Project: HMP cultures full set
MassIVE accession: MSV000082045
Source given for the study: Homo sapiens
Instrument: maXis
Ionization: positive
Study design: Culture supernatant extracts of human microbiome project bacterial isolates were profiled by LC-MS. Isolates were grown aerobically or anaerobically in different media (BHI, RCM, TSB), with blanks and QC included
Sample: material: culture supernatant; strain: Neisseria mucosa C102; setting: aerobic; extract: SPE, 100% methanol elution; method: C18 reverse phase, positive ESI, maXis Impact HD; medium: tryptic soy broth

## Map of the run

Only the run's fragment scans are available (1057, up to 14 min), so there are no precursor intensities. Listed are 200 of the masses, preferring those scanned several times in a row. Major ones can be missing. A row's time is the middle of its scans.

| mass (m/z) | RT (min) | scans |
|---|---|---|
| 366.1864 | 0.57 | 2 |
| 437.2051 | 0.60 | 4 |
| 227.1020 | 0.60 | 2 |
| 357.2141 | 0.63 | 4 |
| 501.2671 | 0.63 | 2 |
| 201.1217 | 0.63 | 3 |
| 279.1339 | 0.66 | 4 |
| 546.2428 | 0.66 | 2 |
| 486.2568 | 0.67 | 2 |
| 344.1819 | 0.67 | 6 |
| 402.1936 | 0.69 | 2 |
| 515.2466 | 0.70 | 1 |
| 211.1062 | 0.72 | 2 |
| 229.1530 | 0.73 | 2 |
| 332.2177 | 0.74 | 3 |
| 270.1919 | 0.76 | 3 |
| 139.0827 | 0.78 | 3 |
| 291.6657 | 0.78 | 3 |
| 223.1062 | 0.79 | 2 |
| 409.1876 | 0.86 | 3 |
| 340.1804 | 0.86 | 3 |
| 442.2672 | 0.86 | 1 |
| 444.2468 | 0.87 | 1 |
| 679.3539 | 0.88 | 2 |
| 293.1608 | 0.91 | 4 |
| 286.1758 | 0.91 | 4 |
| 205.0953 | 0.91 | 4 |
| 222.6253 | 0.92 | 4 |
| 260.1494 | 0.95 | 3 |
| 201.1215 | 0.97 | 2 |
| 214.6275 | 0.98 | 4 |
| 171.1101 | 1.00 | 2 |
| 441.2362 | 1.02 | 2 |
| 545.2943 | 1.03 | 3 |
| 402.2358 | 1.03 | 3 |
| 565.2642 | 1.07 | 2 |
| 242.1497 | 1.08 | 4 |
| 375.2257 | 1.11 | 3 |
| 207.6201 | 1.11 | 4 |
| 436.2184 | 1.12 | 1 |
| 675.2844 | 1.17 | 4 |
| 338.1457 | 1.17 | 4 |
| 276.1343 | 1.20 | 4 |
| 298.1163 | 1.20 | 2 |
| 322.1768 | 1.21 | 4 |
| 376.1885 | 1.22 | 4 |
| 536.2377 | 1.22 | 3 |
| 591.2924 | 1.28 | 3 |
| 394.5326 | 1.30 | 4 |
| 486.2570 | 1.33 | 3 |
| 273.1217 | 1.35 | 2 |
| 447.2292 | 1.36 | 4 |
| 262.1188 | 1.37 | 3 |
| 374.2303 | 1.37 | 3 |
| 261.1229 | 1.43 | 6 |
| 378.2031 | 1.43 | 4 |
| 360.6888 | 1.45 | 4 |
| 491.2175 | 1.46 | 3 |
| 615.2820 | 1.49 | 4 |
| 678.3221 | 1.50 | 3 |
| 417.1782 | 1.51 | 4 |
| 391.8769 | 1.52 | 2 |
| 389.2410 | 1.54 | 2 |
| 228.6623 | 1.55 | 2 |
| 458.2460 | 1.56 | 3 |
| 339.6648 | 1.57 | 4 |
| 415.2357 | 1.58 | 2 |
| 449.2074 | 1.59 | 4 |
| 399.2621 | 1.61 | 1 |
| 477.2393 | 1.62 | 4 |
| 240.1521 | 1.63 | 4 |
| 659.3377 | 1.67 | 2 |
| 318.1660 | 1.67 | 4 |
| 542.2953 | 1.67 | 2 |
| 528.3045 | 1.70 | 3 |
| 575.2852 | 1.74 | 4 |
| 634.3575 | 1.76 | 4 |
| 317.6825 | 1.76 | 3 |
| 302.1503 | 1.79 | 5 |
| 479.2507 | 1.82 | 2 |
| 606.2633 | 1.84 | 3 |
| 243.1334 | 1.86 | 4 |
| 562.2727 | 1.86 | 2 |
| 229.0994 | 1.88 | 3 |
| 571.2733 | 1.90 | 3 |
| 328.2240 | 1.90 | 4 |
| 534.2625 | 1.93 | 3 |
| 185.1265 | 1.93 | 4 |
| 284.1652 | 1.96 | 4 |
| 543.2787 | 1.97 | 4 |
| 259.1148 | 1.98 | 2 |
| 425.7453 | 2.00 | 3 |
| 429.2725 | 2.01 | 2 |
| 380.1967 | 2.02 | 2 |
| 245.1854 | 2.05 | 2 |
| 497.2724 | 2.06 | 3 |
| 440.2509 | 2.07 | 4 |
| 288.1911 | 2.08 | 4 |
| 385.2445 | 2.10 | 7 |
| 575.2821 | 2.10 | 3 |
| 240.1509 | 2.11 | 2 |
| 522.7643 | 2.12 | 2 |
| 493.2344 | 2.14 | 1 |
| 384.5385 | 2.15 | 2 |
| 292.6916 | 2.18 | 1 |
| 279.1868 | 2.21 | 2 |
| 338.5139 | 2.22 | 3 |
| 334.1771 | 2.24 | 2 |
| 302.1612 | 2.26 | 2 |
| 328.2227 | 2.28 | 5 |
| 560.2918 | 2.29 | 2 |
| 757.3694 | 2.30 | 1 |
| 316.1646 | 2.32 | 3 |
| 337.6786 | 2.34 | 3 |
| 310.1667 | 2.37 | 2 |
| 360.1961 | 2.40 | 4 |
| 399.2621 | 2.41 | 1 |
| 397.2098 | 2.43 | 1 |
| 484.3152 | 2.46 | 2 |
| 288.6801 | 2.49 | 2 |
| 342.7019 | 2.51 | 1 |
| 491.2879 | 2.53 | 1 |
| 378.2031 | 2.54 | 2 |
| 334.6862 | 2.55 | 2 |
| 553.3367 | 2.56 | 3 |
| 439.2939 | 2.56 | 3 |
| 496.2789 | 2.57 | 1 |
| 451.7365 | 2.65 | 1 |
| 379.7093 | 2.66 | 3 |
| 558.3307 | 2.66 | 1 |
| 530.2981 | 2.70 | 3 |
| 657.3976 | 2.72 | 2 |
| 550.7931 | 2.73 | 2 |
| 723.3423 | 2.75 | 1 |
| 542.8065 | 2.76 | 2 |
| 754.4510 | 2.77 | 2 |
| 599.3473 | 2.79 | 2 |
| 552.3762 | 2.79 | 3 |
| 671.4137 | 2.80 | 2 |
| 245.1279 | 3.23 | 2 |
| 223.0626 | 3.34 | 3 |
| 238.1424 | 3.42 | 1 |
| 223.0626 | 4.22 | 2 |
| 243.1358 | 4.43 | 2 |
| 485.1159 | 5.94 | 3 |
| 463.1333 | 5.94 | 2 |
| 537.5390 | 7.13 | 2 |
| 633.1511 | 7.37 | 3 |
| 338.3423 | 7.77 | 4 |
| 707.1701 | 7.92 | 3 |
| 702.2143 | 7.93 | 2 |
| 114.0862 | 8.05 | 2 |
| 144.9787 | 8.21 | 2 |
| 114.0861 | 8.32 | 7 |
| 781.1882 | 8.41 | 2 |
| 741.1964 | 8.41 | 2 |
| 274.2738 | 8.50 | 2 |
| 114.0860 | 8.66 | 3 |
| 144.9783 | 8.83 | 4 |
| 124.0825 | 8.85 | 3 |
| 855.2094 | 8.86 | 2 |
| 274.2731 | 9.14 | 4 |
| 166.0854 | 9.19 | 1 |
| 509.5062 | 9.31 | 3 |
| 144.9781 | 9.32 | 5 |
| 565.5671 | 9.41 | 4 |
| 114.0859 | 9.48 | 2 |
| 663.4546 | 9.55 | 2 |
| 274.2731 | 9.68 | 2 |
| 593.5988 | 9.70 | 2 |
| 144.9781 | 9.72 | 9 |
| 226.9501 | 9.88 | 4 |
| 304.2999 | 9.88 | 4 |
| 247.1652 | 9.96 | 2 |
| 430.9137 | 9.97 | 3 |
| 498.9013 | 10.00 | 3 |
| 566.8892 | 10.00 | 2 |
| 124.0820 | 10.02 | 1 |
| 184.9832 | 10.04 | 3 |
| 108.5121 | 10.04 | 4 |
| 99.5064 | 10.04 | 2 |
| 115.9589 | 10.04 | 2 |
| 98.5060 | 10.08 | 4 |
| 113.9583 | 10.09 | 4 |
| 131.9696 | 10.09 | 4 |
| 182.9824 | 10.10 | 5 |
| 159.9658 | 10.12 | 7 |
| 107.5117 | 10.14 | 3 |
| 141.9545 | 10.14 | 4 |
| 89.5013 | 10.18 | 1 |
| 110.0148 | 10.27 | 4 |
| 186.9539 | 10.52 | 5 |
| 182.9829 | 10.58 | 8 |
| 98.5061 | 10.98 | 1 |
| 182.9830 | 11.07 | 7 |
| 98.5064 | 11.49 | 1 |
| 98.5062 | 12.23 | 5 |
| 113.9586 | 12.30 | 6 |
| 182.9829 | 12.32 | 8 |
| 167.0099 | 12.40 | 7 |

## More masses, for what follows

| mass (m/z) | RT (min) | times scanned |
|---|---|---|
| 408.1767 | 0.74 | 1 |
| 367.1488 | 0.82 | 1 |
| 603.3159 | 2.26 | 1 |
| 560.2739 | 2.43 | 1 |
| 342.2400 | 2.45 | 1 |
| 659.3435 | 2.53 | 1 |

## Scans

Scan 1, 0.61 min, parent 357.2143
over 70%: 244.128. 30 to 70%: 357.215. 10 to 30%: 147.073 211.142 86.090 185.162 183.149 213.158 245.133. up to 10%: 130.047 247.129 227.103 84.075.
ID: [M+H]+ of C16H28N4O5; a weak lead is Ile-Pro-Gln, CCC(C)C(N)C(=O)N1CCCC1C(=O)NC(CCC(N)=O)C(=O)O or something close to it.
Peaks: 183.149: C10H19N2O+; 211.142: C11H19N2O2+; 213.158: C11H21N2O2+; 227.103: C10H15N2O4+; 244.128: C10H18N3O4+; 247.129: C10H19N2O5+; 357.215: C16H29N4O5+ precursor
Structure candidates for C16H28N4O5 [M+H]+, most likely first: Ile-Pro-Gln, CCC(C)C(N)C(=O)N1CCCC1C(=O)NC(CCC(N)=O)C(=O)O, p=0.26; Leu-Pro-Gln, CC(C)CC(N)C(=O)N1CCCC1C(=O)NC(CCC(N)=O)C(=O)O, p=0.15; not listed, p=0.59

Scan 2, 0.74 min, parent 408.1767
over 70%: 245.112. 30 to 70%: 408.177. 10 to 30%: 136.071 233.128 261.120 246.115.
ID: [M+H]+ of C19H25N3O7; probably Tyr-Pro-Glu, NC(Cc1ccc(O)cc1)C(=O)N1CCCC1C(=O)NC(CCC(=O)O)C(=O)O or a near isomer. Class: Polypeptides.
Peaks: 136.071: C3H10N3O3+; 233.128: C13H17N2O2+; 245.112: C10H17N2O5+; 408.177: C19H26N3O7+ precursor

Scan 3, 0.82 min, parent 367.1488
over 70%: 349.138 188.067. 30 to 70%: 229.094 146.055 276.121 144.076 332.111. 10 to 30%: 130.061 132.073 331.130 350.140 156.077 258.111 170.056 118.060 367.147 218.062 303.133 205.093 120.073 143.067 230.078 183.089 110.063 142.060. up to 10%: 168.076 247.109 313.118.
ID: [M+H]+ of C17H22N2O7; probably 1-beta-D-Glucopyranosyl-L-tryptophan, NC(Cc1cn(C2OC(CO)C(O)C(O)C2O)c2ccccc12)C(=O)O or a near isomer.
Peaks: 170.056: C8H10O4+•; 183.089: C9H13NO3+•; 229.094: C10H15NO5+•; 230.078: C10H14O6+•; 258.111: C15H16NO3+; 276.121: C15H18NO4+ (C2H5NO3 lost); 303.133: C16H19N2O4+ (CH2O2 + H2O lost); 313.118: C17H17N2O4+ (3 H2O lost); 331.130: C17H19N2O5+ (2 H2O lost); 332.111: C17H18NO6+ (H2O + NH3 lost); 349.138: C17H21N2O6+ (H2O lost); 367.147: C17H23N2O7+ precursor

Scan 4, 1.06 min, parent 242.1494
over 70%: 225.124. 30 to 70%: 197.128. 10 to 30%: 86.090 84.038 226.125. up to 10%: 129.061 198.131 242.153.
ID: [M+H]+ of C11H19N3O3; a weak lead is CC(C)CC1NC(=O)C(CCC(N)=O)NC1=O or something close to it. Class: Carboxylic acids and derivatives. This scan alone may not settle the call.
Peaks: 197.128: C10H17N2O2+ (CH3NO lost); 225.124: C11H17N2O3+ (NH3 lost)

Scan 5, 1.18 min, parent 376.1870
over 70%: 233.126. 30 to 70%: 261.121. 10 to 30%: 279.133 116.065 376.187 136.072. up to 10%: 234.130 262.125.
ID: [M+H]+ of C19H25N3O5; probably Pro-Tyr-Pro, O=C(NC(Cc1ccc(O)cc1)C(=O)N1CCCC1C(=O)O)C1CCCN1 or a near isomer.
Peaks: 136.072: C3H10N3O3+; 233.126: C13H17N2O2+; 261.121: C14H17N2O3+; 279.133: C14H19N2O4+ (C5H7NO lost); 376.187: C19H26N3O5+ precursor

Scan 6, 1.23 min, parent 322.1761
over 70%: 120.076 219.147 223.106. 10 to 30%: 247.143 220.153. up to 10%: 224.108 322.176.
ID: [M+H]+ of C16H23N3O4; probably Val-Phe-Gly, CC(C)C(N)C(=O)NC(Cc1ccccc1)C(=O)NCC(=O)O or a near isomer. Class: Polypeptides.
Peaks: 120.076: C3H10N3O2+; 219.147: C13H19N2O+; 223.106: C11H15N2O3+ (C5H9NO lost); 247.143: C14H19N2O2+ (C2H5NO2 lost); 322.176: C16H24N3O4+ precursor

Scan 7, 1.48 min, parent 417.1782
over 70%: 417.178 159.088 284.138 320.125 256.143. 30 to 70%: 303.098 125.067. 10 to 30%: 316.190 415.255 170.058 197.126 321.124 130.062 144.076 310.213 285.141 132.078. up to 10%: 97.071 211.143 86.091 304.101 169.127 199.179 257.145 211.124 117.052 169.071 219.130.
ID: [M+H]+ of C20H24N4O6; probably O=C(O)CC(NC(=O)C(Cc1c[nH]c2ccccc12)NC(=O)C1CCCN1)C(=O)O or a near isomer.
Peaks: 144.076: C5H10N3O2+; 159.088: C5H11N4O2+; 211.143: C11H19N2O2+; 256.143: C15H18N3O+; 284.138: C16H18N3O2+; 303.098: C15H15N2O5+; 316.190: C17H24N4O2+•; 321.124: C19H17N2O3+; 417.178: C20H25N4O6+ precursor

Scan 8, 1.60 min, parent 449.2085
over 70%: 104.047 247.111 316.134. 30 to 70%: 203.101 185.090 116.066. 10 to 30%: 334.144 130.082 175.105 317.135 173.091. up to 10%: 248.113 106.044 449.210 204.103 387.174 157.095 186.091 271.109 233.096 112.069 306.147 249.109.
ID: [M+H]+ of C18H32N4O7S; a weak lead is CSCCC(NC(=O)C(NC(=O)C(N)C(C)O)C(C)O)C(=O)N1CCCC1C(=O)O or something close to it. Class: Carboxylic acids and derivatives.
Peaks: 173.091: C7H13N2O3+; 185.090: C8H13N2O3+; 203.101: C8H15N2O4+; 247.111: C10H19N2O3S+; 306.147: C12H24N3O4S+; 449.210: C18H33N4O7S+ precursor

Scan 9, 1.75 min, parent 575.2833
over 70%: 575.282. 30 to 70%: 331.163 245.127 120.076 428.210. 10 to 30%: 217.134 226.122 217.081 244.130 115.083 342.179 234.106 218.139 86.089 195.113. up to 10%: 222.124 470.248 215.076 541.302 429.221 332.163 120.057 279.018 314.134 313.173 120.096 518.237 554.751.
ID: [M+H]+ of C27H38N6O8; probably NC(=O)CCC(NC(=O)C1CCCN1C(=O)C1CCCN1C(=O)C(N)Cc1ccccc1)C(=O)NC(CO)C(=O)O or a near isomer. Class: Polypeptides.
Peaks: 120.057: C8H8O+•; 120.076: C3H10N3O2+; 195.113: C10H15N2O2+; 217.134: C13H17N2O+; 222.124: C11H16N3O2+; 226.122: C15H16NO+; 245.127: C14H17N2O2+; 314.134: C13H20N3O6+; 331.163: C18H23N2O4+; 332.163: C22H22NO2+; 342.179: C19H24N3O3+; 470.248: C22H36N3O8+; 518.237: C25H34N4O8+•; 575.282: C27H39N6O8+ precursor

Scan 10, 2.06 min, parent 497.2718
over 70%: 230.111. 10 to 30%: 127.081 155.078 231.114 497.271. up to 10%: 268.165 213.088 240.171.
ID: [M+H]+ of C22H36N6O7; a weak lead is CCC(C)C(NC(=O)C1CCCN1C(=O)CN)C(=O)N1CCCC1C(=O)NC(CC(N)=O)C(=O)O or something close to it. Class: Polypeptides.
Peaks: 213.088: C10H9N6+; 268.165: C13H22N3O3+; 497.271: C22H37N6O7+ precursor

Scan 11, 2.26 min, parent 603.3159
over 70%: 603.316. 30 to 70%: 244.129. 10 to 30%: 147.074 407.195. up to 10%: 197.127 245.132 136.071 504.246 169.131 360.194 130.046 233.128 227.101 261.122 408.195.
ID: [M+H]+ of C29H42N6O8; probably CC(C)C(N)C(=O)N1CCCC1C(=O)NC(Cc1ccc(O)cc1)C(=O)N1CCCC1C(=O)NC(CCC(N)=O)C(=O)O or a near isomer. Class: Polypeptides.
Peaks: 136.071: C3H10N3O3+; 197.127: C10H17N2O2+; 233.128: C13H17N2O2+; 244.129: C10H18N3O4+; 261.122: C14H17N2O3+; 360.194: C24H26NO2+; 407.195: C24H27N2O4+; 504.246: C24H34N5O7+ (C5H9NO lost); 603.316: C29H43N6O8+ precursor

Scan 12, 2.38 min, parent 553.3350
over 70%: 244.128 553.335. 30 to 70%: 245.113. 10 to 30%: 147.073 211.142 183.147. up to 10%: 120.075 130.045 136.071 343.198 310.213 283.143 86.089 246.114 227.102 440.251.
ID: [M+H]+ of C26H44N6O7; a weak lead is CC(C)CC(N)C(=O)N1CCCC1C(=O)NC(C(=O)N1CCCC1C(=O)NC(CCC(N)=O)C(=O)O)C(C)C or something close to it.
Peaks: 136.071: C3H10N3O3+; 244.128: C10H18N3O4+; 283.143: C17H19N2O2+; 343.198: C15H27N4O5+; 553.335: C26H45N6O7+ precursor

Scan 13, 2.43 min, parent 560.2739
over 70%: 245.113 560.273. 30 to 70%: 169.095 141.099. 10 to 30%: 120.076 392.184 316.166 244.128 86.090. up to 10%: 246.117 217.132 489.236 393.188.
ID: [M+H]+ of C27H37N5O8; probably CC(N)C(=O)N1CCCC1C(=O)NC(Cc1ccccc1)C(=O)N1CCCC1C(=O)NC(CCC(=O)O)C(=O)O or a near isomer. Class: Polypeptides.
Peaks: 120.076: C3H10N3O2+; 169.095: C6H11N5O+•; 217.132: C13H17N2O+; 244.128: C10H18N3O4+; 245.113: C10H17N2O5+; 392.184: C24H26NO4+; 560.273: C27H38N5O8+ precursor

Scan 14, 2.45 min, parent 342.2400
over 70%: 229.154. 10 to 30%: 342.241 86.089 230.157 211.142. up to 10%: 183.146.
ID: [M+H]+ of C17H31N3O4: diprotin A, CCC(C)C(N)C(=O)N1CCCC1C(=O)NC(C(=O)O)C(C)CC, or an isomer much like it.
Peaks: 211.142: C11H19N2O2+; 229.154: C11H21N2O3+; 342.241: C17H32N3O4+ precursor
Structure candidates for C17H31N3O4 [M+H]+, most likely first: diprotin A, CCC(C)C(N)C(=O)N1CCCC1C(=O)NC(C(=O)O)C(C)CC, p=0.40; Ile-Pro-Leu, CCC(C)C(N)C(=O)N1CCCC1C(=O)NC(CC(C)C)C(=O)O, p=0.06; Leu-Pro-Ile, CCC(C)C(NC(=O)C1CCCN1C(=O)C(N)CC(C)C)C(=O)O, p=0.05; not listed, p=0.49

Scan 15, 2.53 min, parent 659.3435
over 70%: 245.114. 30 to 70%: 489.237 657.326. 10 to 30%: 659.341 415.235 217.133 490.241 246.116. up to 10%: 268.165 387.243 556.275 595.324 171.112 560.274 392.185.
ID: [M+H]+ of C32H46N6O9; probably CC(NC(=O)C(N)C(C)C)C(=O)N1CCCC1C(=O)NC(Cc1ccccc1)C(=O)N1CCCC1C(=O)NC(CCC(=O)O)C(=O)O or a near isomer.
Peaks: 171.112: C8H15N2O2+; 217.133: C13H17N2O+; 268.165: C13H22N3O3+; 392.185: C24H26NO4+; 489.237: C29H33N2O5+; 556.275: C28H38N5O7+; 595.324: C31H43N6O6+ (CH2O2 + H2O lost); 659.341: C32H47N6O9+ precursor

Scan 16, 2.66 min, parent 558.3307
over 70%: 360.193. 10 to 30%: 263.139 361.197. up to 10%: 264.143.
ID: [M+H]+ of C29H43N5O6; probably CC(C)C(N)C(=O)NC(C(=O)N1CCCC1C(=O)N1CCCC1C(=O)NC(Cc1ccccc1)C(=O)O)C(C)C or a near isomer. Class: Polypeptides.
Peaks: 263.139: C14H19N2O3+; 360.193: C19H26N3O4+

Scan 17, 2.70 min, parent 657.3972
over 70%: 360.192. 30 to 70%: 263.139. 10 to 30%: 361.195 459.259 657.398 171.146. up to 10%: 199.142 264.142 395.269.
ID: [M+H]+ of C34H52N6O7; probably CC(C)C(N)C(=O)NC(C(=O)NC(C(=O)N1CCCC1C(=O)N1CCCC1C(=O)NC(Cc1ccccc1)C(=O)O)C(C)C)C(C)C or a near isomer.
Peaks: 263.139: C14H19N2O3+; 395.269: C25H35N2O2+; 459.259: C24H35N4O5+; 657.398: C34H53N6O7+ precursor

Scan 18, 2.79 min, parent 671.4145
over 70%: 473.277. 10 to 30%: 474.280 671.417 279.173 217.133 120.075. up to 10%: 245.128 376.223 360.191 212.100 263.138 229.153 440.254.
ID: [M+H]+ of C35H54N6O7; a weak lead is CC(C)CC(NC(=O)C(Cc1ccccc1)NC(=O)C1CCCN1C(=O)C1CCCN1C(=O)C(NC(=O)C(N)C(C)C)C(C)C)C(=O)O or something close to it. Class: Polypeptides.
Peaks: 217.133: C13H17N2O+; 245.128: C14H17N2O2+; 263.138: C14H19N2O3+; 279.173: C20H23O+; 360.191: C19H26N3O4+; 376.223: C20H30N3O4+; 440.254: C25H34N3O4+; 473.277: C25H37N4O5+; 671.417: C35H55N6O7+ precursor

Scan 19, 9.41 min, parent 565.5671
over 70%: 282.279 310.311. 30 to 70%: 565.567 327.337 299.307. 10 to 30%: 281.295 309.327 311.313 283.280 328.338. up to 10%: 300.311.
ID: [M+H]+ of C36H72N2O2; probably N-[2-(hexadecanoylamino)ethyl]octadecanamide, CCCCCCCCCCCCCCCCCC(=O)NCCNC(=O)CCCCCCCCCCCCCCC or a near isomer.
Peaks: 281.295: C18H37N2+; 282.279: C18H36NO+; 299.307: C18H39N2O+; 309.327: C20H41N2+; 310.311: C20H40NO+; 327.337: C20H43N2O+; 565.567: C36H73N2O2+ precursor

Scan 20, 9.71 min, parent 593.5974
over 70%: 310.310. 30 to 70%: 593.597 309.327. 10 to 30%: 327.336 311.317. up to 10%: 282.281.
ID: [M+H]+ of C38H76N2O2; probably CCCCCCCCCCCCCCCCCC(=O)NCCNC(=O)CCCCCCCCCCCCCCCCC or a near isomer.
Peaks: 309.327: C20H41N2+; 310.310: C20H40NO+; 327.336: C20H43N2O+; 593.597: C38H77N2O2+ precursor

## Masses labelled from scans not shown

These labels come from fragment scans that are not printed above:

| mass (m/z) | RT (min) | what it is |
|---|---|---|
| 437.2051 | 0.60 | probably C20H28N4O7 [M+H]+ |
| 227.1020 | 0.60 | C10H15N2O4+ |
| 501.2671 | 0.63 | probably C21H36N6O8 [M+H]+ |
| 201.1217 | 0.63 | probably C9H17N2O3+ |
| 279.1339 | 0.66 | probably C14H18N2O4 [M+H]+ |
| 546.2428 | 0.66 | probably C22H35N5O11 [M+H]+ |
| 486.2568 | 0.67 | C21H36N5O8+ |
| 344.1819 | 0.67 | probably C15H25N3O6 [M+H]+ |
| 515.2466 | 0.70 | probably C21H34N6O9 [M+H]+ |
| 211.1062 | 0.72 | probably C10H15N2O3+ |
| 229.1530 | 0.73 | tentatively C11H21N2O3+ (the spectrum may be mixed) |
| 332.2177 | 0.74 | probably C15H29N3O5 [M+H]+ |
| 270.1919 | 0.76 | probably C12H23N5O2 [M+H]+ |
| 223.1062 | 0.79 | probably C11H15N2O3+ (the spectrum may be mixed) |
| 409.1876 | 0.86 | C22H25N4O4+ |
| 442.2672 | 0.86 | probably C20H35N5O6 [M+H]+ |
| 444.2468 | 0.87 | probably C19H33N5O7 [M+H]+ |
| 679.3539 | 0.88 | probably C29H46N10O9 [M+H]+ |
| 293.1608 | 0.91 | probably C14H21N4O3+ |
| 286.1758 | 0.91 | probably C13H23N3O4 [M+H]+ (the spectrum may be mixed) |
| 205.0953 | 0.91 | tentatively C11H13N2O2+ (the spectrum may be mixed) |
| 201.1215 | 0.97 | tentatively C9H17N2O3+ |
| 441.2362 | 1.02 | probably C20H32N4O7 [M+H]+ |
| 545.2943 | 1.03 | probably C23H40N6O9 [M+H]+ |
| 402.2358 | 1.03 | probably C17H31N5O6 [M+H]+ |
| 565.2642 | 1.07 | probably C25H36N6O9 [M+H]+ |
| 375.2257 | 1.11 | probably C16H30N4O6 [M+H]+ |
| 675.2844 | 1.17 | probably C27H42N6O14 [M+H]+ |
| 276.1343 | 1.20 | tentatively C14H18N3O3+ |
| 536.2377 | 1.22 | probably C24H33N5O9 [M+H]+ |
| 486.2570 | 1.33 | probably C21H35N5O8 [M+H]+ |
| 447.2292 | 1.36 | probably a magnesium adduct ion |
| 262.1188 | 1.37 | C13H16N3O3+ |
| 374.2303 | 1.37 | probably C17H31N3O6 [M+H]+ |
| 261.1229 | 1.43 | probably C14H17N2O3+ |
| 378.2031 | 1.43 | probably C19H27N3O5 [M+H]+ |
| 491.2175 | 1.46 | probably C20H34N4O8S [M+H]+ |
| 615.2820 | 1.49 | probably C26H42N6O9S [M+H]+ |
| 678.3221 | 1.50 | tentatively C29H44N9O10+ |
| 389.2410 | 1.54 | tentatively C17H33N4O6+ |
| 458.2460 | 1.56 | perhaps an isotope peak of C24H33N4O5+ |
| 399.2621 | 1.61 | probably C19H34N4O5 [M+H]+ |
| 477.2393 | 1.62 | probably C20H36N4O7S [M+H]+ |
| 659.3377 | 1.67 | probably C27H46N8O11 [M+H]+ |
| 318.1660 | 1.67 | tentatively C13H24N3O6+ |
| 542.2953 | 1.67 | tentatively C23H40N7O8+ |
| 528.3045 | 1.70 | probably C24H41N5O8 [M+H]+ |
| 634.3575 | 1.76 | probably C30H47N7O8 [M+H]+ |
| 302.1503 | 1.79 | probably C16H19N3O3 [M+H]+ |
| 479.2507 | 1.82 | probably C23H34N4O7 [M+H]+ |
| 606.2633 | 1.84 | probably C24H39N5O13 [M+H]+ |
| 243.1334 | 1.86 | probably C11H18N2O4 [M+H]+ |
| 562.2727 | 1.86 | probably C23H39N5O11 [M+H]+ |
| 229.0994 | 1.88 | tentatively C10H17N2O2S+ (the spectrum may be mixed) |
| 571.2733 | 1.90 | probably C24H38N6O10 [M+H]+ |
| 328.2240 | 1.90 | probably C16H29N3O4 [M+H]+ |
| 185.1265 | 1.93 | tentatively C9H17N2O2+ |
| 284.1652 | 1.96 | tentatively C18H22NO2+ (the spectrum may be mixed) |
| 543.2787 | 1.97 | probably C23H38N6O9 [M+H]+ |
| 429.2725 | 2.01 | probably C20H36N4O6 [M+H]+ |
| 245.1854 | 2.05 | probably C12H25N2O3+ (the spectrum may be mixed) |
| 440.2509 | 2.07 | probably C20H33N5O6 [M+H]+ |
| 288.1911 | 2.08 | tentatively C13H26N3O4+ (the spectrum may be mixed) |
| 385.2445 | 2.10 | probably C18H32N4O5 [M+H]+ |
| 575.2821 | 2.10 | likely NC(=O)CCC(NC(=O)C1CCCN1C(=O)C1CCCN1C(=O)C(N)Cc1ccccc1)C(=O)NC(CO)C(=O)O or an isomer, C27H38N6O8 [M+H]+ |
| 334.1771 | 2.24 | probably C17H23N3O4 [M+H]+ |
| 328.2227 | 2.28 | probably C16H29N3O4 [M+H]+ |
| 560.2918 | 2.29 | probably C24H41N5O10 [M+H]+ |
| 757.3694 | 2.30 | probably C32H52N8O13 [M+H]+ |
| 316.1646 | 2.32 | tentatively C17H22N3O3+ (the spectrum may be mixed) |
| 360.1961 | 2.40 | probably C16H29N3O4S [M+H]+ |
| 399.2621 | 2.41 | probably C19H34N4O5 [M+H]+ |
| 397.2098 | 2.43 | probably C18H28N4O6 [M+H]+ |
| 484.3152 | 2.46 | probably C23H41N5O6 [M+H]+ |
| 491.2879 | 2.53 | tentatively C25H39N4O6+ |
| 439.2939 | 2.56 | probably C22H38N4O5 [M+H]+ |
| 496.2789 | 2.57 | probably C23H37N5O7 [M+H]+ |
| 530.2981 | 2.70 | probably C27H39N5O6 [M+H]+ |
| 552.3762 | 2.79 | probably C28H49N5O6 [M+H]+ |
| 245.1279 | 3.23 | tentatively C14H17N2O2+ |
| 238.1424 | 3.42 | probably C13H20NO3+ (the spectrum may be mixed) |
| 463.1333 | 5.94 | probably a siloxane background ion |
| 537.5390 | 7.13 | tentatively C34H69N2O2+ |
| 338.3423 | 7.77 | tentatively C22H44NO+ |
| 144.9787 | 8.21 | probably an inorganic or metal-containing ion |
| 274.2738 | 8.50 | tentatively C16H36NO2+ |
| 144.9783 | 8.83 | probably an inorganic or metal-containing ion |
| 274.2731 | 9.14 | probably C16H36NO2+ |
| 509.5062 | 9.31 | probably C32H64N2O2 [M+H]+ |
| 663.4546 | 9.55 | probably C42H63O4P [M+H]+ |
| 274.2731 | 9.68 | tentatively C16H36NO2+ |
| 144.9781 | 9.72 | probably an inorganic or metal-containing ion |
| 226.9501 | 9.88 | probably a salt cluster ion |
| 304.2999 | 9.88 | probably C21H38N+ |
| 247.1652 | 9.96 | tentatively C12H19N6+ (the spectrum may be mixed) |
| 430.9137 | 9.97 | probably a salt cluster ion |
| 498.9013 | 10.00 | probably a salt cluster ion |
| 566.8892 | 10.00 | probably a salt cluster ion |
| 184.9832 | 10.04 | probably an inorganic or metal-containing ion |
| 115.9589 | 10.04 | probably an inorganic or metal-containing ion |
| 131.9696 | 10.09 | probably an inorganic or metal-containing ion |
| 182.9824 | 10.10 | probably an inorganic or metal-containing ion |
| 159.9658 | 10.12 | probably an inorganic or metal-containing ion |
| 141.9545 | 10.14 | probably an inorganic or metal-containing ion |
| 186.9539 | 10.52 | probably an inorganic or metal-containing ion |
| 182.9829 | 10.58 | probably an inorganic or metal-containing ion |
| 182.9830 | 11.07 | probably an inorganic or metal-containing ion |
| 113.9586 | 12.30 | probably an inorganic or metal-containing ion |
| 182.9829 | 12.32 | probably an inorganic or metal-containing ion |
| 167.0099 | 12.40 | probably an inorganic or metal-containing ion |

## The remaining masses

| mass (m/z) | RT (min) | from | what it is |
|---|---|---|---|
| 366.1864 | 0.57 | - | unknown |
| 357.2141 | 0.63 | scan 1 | tentatively Ile-Pro-Gln or an isomer, C16H28N4O5 [M+H]+ |
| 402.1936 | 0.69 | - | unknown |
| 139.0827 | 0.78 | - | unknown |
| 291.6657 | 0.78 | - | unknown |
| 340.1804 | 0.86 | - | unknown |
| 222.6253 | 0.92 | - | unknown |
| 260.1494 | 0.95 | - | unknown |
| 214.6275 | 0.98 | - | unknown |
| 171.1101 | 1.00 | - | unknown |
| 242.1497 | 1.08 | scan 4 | tentatively CC(C)CC1NC(=O)C(CCC(N)=O)NC1=O or an isomer, C11H19N3O3 [M+H]+ |
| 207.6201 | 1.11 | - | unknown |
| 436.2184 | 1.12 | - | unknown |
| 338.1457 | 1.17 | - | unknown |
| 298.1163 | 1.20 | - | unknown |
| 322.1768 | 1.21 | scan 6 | likely Val-Phe-Gly or an isomer, C16H23N3O4 [M+H]+ |
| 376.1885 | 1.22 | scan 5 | likely Pro-Tyr-Pro or an isomer, C19H25N3O5 [M+H]+ |
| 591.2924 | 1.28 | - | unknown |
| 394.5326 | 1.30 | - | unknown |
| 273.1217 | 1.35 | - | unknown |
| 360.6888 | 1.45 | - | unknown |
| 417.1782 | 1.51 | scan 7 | likely O=C(O)CC(NC(=O)C(Cc1c[nH]c2ccccc12)NC(=O)C1CCCN1)C(=O)O or an isomer, C20H24N4O6 [M+H]+ |
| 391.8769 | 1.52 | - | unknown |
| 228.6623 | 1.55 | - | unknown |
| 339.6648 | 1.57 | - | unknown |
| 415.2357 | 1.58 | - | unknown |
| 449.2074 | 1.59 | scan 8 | tentatively CSCCC(NC(=O)C(NC(=O)C(N)C(C)O)C(C)O)C(=O)N1CCCC1C(=O)O or an isomer, C18H32N4O7S [M+H]+ |
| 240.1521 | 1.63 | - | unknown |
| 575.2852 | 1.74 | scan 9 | likely NC(=O)CCC(NC(=O)C1CCCN1C(=O)C1CCCN1C(=O)C(N)Cc1ccccc1)C(=O)NC(CO)C(=O)O or an isomer, C27H38N6O8 [M+H]+ |
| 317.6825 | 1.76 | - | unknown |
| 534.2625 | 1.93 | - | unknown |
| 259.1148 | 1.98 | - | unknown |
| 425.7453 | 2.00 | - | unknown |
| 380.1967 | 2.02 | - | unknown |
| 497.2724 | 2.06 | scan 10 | tentatively CCC(C)C(NC(=O)C1CCCN1C(=O)CN)C(=O)N1CCCC1C(=O)NC(CC(N)=O)C(=O)O or an isomer, C22H36N6O7 [M+H]+ |
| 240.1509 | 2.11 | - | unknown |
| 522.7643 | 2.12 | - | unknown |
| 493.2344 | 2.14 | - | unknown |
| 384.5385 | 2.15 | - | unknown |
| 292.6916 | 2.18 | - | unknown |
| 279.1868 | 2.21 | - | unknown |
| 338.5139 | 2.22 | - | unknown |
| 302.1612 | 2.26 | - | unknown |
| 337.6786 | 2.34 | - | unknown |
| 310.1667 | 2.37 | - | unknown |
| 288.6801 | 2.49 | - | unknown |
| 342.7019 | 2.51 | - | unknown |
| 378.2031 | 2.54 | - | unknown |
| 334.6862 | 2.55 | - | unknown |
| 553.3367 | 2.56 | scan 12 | tentatively CC(C)CC(N)C(=O)N1CCCC1C(=O)NC(C(=O)N1CCCC1C(=O)NC(CCC(N)=O)C(=O)O)C(C)C or an isomer, C26H44N6O7 [M+H]+ |
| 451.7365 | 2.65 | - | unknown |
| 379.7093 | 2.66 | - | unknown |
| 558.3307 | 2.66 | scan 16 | likely CC(C)C(N)C(=O)NC(C(=O)N1CCCC1C(=O)N1CCCC1C(=O)NC(Cc1ccccc1)C(=O)O)C(C)C or an isomer, C29H43N5O6 [M+H]+ |
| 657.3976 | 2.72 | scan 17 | likely CC(C)C(N)C(=O)NC(C(=O)NC(C(=O)N1CCCC1C(=O)N1CCCC1C(=O)NC(Cc1ccccc1)C(=O)O)C(C)C)C(C)C or an isomer, C34H52N6O7 [M+H]+ |
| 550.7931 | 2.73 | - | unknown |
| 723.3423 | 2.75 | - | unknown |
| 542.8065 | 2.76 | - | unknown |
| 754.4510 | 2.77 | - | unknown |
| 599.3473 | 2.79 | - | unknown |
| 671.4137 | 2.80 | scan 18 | tentatively CC(C)CC(NC(=O)C(Cc1ccccc1)NC(=O)C1CCCN1C(=O)C1CCCN1C(=O)C(NC(=O)C(N)C(C)C)C(C)C)C(=O)O or an isomer, C35H54N6O7 [M+H]+ |
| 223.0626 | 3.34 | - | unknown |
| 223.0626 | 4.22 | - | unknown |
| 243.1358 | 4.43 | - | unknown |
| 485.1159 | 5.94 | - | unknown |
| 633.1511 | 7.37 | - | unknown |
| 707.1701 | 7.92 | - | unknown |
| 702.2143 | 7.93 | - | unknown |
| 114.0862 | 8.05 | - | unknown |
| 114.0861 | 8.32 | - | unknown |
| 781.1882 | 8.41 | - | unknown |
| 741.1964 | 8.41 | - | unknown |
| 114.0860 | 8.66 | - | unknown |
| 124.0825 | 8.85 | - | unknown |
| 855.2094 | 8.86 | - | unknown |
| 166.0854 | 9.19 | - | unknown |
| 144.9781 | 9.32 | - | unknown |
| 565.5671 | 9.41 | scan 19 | likely N-[2-(hexadecanoylamino)ethyl]octadecanamide or an isomer, C36H72N2O2 [M+H]+, usually a lab contaminant |
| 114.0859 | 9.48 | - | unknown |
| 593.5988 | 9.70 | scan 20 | likely CCCCCCCCCCCCCCCCCC(=O)NCCNC(=O)CCCCCCCCCCCCCCCCC or an isomer, C38H76N2O2 [M+H]+, usually a lab contaminant |
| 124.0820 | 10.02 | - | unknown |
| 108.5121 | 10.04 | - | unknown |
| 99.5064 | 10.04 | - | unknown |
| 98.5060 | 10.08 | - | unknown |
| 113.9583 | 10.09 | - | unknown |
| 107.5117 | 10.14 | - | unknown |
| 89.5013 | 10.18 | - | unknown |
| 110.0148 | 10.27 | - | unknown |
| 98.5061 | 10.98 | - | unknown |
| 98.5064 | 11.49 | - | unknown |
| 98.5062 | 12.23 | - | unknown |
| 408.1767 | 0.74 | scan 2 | likely Tyr-Pro-Glu or an isomer, C19H25N3O7 [M+H]+ |
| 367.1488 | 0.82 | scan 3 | likely 1-beta-D-Glucopyranosyl-L-tryptophan or an isomer, C17H22N2O7 [M+H]+ |
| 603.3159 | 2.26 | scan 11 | likely CC(C)C(N)C(=O)N1CCCC1C(=O)NC(Cc1ccc(O)cc1)C(=O)N1CCCC1C(=O)NC(CCC(N)=O)C(=O)O or an isomer, C29H42N6O8 [M+H]+ |
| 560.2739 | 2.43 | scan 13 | likely CC(N)C(=O)N1CCCC1C(=O)NC(Cc1ccccc1)C(=O)N1CCCC1C(=O)NC(CCC(=O)O)C(=O)O or an isomer, C27H37N5O8 [M+H]+ |
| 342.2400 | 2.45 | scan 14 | diprotin A or an isomer, C17H31N3O4 [M+H]+ |
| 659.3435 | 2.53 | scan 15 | likely CC(NC(=O)C(N)C(C)C)C(=O)N1CCCC1C(=O)NC(Cc1ccccc1)C(=O)N1CCCC1C(=O)NC(CCC(=O)O)C(=O)O or an isomer, C32H46N6O9 [M+H]+ |

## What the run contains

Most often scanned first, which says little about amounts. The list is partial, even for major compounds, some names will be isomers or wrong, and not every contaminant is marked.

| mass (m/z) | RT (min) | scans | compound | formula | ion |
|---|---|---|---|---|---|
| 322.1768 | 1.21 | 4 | likely Val-Phe-Gly or an isomer | C16H23N3O4 | [M+H]+ |
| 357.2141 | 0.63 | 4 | tentatively Ile-Pro-Gln or an isomer | C16H28N4O5 | [M+H]+ |
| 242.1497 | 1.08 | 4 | tentatively CC(C)CC1NC(=O)C(CCC(N)=O)NC1=O or an isomer | C11H19N3O3 | [M+H]+ |
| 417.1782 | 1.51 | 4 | likely O=C(O)CC(NC(=O)C(Cc1c[nH]c2ccccc12)NC(=O)C1CCCN1)C(=O)O or an isomer | C20H24N4O6 | [M+H]+ |
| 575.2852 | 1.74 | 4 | likely NC(=O)CCC(NC(=O)C1CCCN1C(=O)C1CCCN1C(=O)C(N)Cc1ccccc1)C(=O)NC(CO)C(=O)O or an isomer | C27H38N6O8 | [M+H]+ |
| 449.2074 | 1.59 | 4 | tentatively CSCCC(NC(=O)C(NC(=O)C(N)C(C)O)C(C)O)C(=O)N1CCCC1C(=O)O or an isomer | C18H32N4O7S | [M+H]+ |
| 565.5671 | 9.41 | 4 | likely N-[2-(hexadecanoylamino)ethyl]octadecanamide or an isomer, usually a lab contaminant | C36H72N2O2 | [M+H]+ |
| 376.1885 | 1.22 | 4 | likely Pro-Tyr-Pro or an isomer | C19H25N3O5 | [M+H]+ |
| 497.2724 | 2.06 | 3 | tentatively CCC(C)C(NC(=O)C1CCCN1C(=O)CN)C(=O)N1CCCC1C(=O)NC(CC(N)=O)C(=O)O or an isomer | C22H36N6O7 | [M+H]+ |
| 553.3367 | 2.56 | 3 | tentatively CC(C)CC(N)C(=O)N1CCCC1C(=O)NC(C(=O)N1CCCC1C(=O)NC(CCC(N)=O)C(=O)O)C(C)C or an isomer | C26H44N6O7 | [M+H]+ |
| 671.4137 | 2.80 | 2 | tentatively CC(C)CC(NC(=O)C(Cc1ccccc1)NC(=O)C1CCCN1C(=O)C1CCCN1C(=O)C(NC(=O)C(N)C(C)C)C(C)C)C(=O)O or an isomer | C35H54N6O7 | [M+H]+ |
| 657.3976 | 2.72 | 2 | likely CC(C)C(N)C(=O)NC(C(=O)NC(C(=O)N1CCCC1C(=O)N1CCCC1C(=O)NC(Cc1ccccc1)C(=O)O)C(C)C)C(C)C or an isomer | C34H52N6O7 | [M+H]+ |
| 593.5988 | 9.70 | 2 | likely CCCCCCCCCCCCCCCCCC(=O)NCCNC(=O)CCCCCCCCCCCCCCCCC or an isomer, usually a lab contaminant | C38H76N2O2 | [M+H]+ |
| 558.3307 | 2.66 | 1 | likely CC(C)C(N)C(=O)NC(C(=O)N1CCCC1C(=O)N1CCCC1C(=O)NC(Cc1ccccc1)C(=O)O)C(C)C or an isomer | C29H43N5O6 | [M+H]+ |
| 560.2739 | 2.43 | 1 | likely CC(N)C(=O)N1CCCC1C(=O)NC(Cc1ccccc1)C(=O)N1CCCC1C(=O)NC(CCC(=O)O)C(=O)O or an isomer | C27H37N5O8 | [M+H]+ |
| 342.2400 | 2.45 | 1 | diprotin A or an isomer | C17H31N3O4 | [M+H]+ |
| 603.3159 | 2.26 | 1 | likely CC(C)C(N)C(=O)N1CCCC1C(=O)NC(Cc1ccc(O)cc1)C(=O)N1CCCC1C(=O)NC(CCC(N)=O)C(=O)O or an isomer | C29H42N6O8 | [M+H]+ |
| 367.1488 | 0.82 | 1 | likely 1-beta-D-Glucopyranosyl-L-tryptophan or an isomer | C17H22N2O7 | [M+H]+ |
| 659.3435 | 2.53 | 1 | likely CC(NC(=O)C(N)C(C)C)C(=O)N1CCCC1C(=O)NC(Cc1ccccc1)C(=O)N1CCCC1C(=O)NC(CCC(=O)O)C(=O)O or an isomer | C32H46N6O9 | [M+H]+ |
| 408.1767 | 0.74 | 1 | likely Tyr-Pro-Glu or an isomer | C19H25N3O7 | [M+H]+ |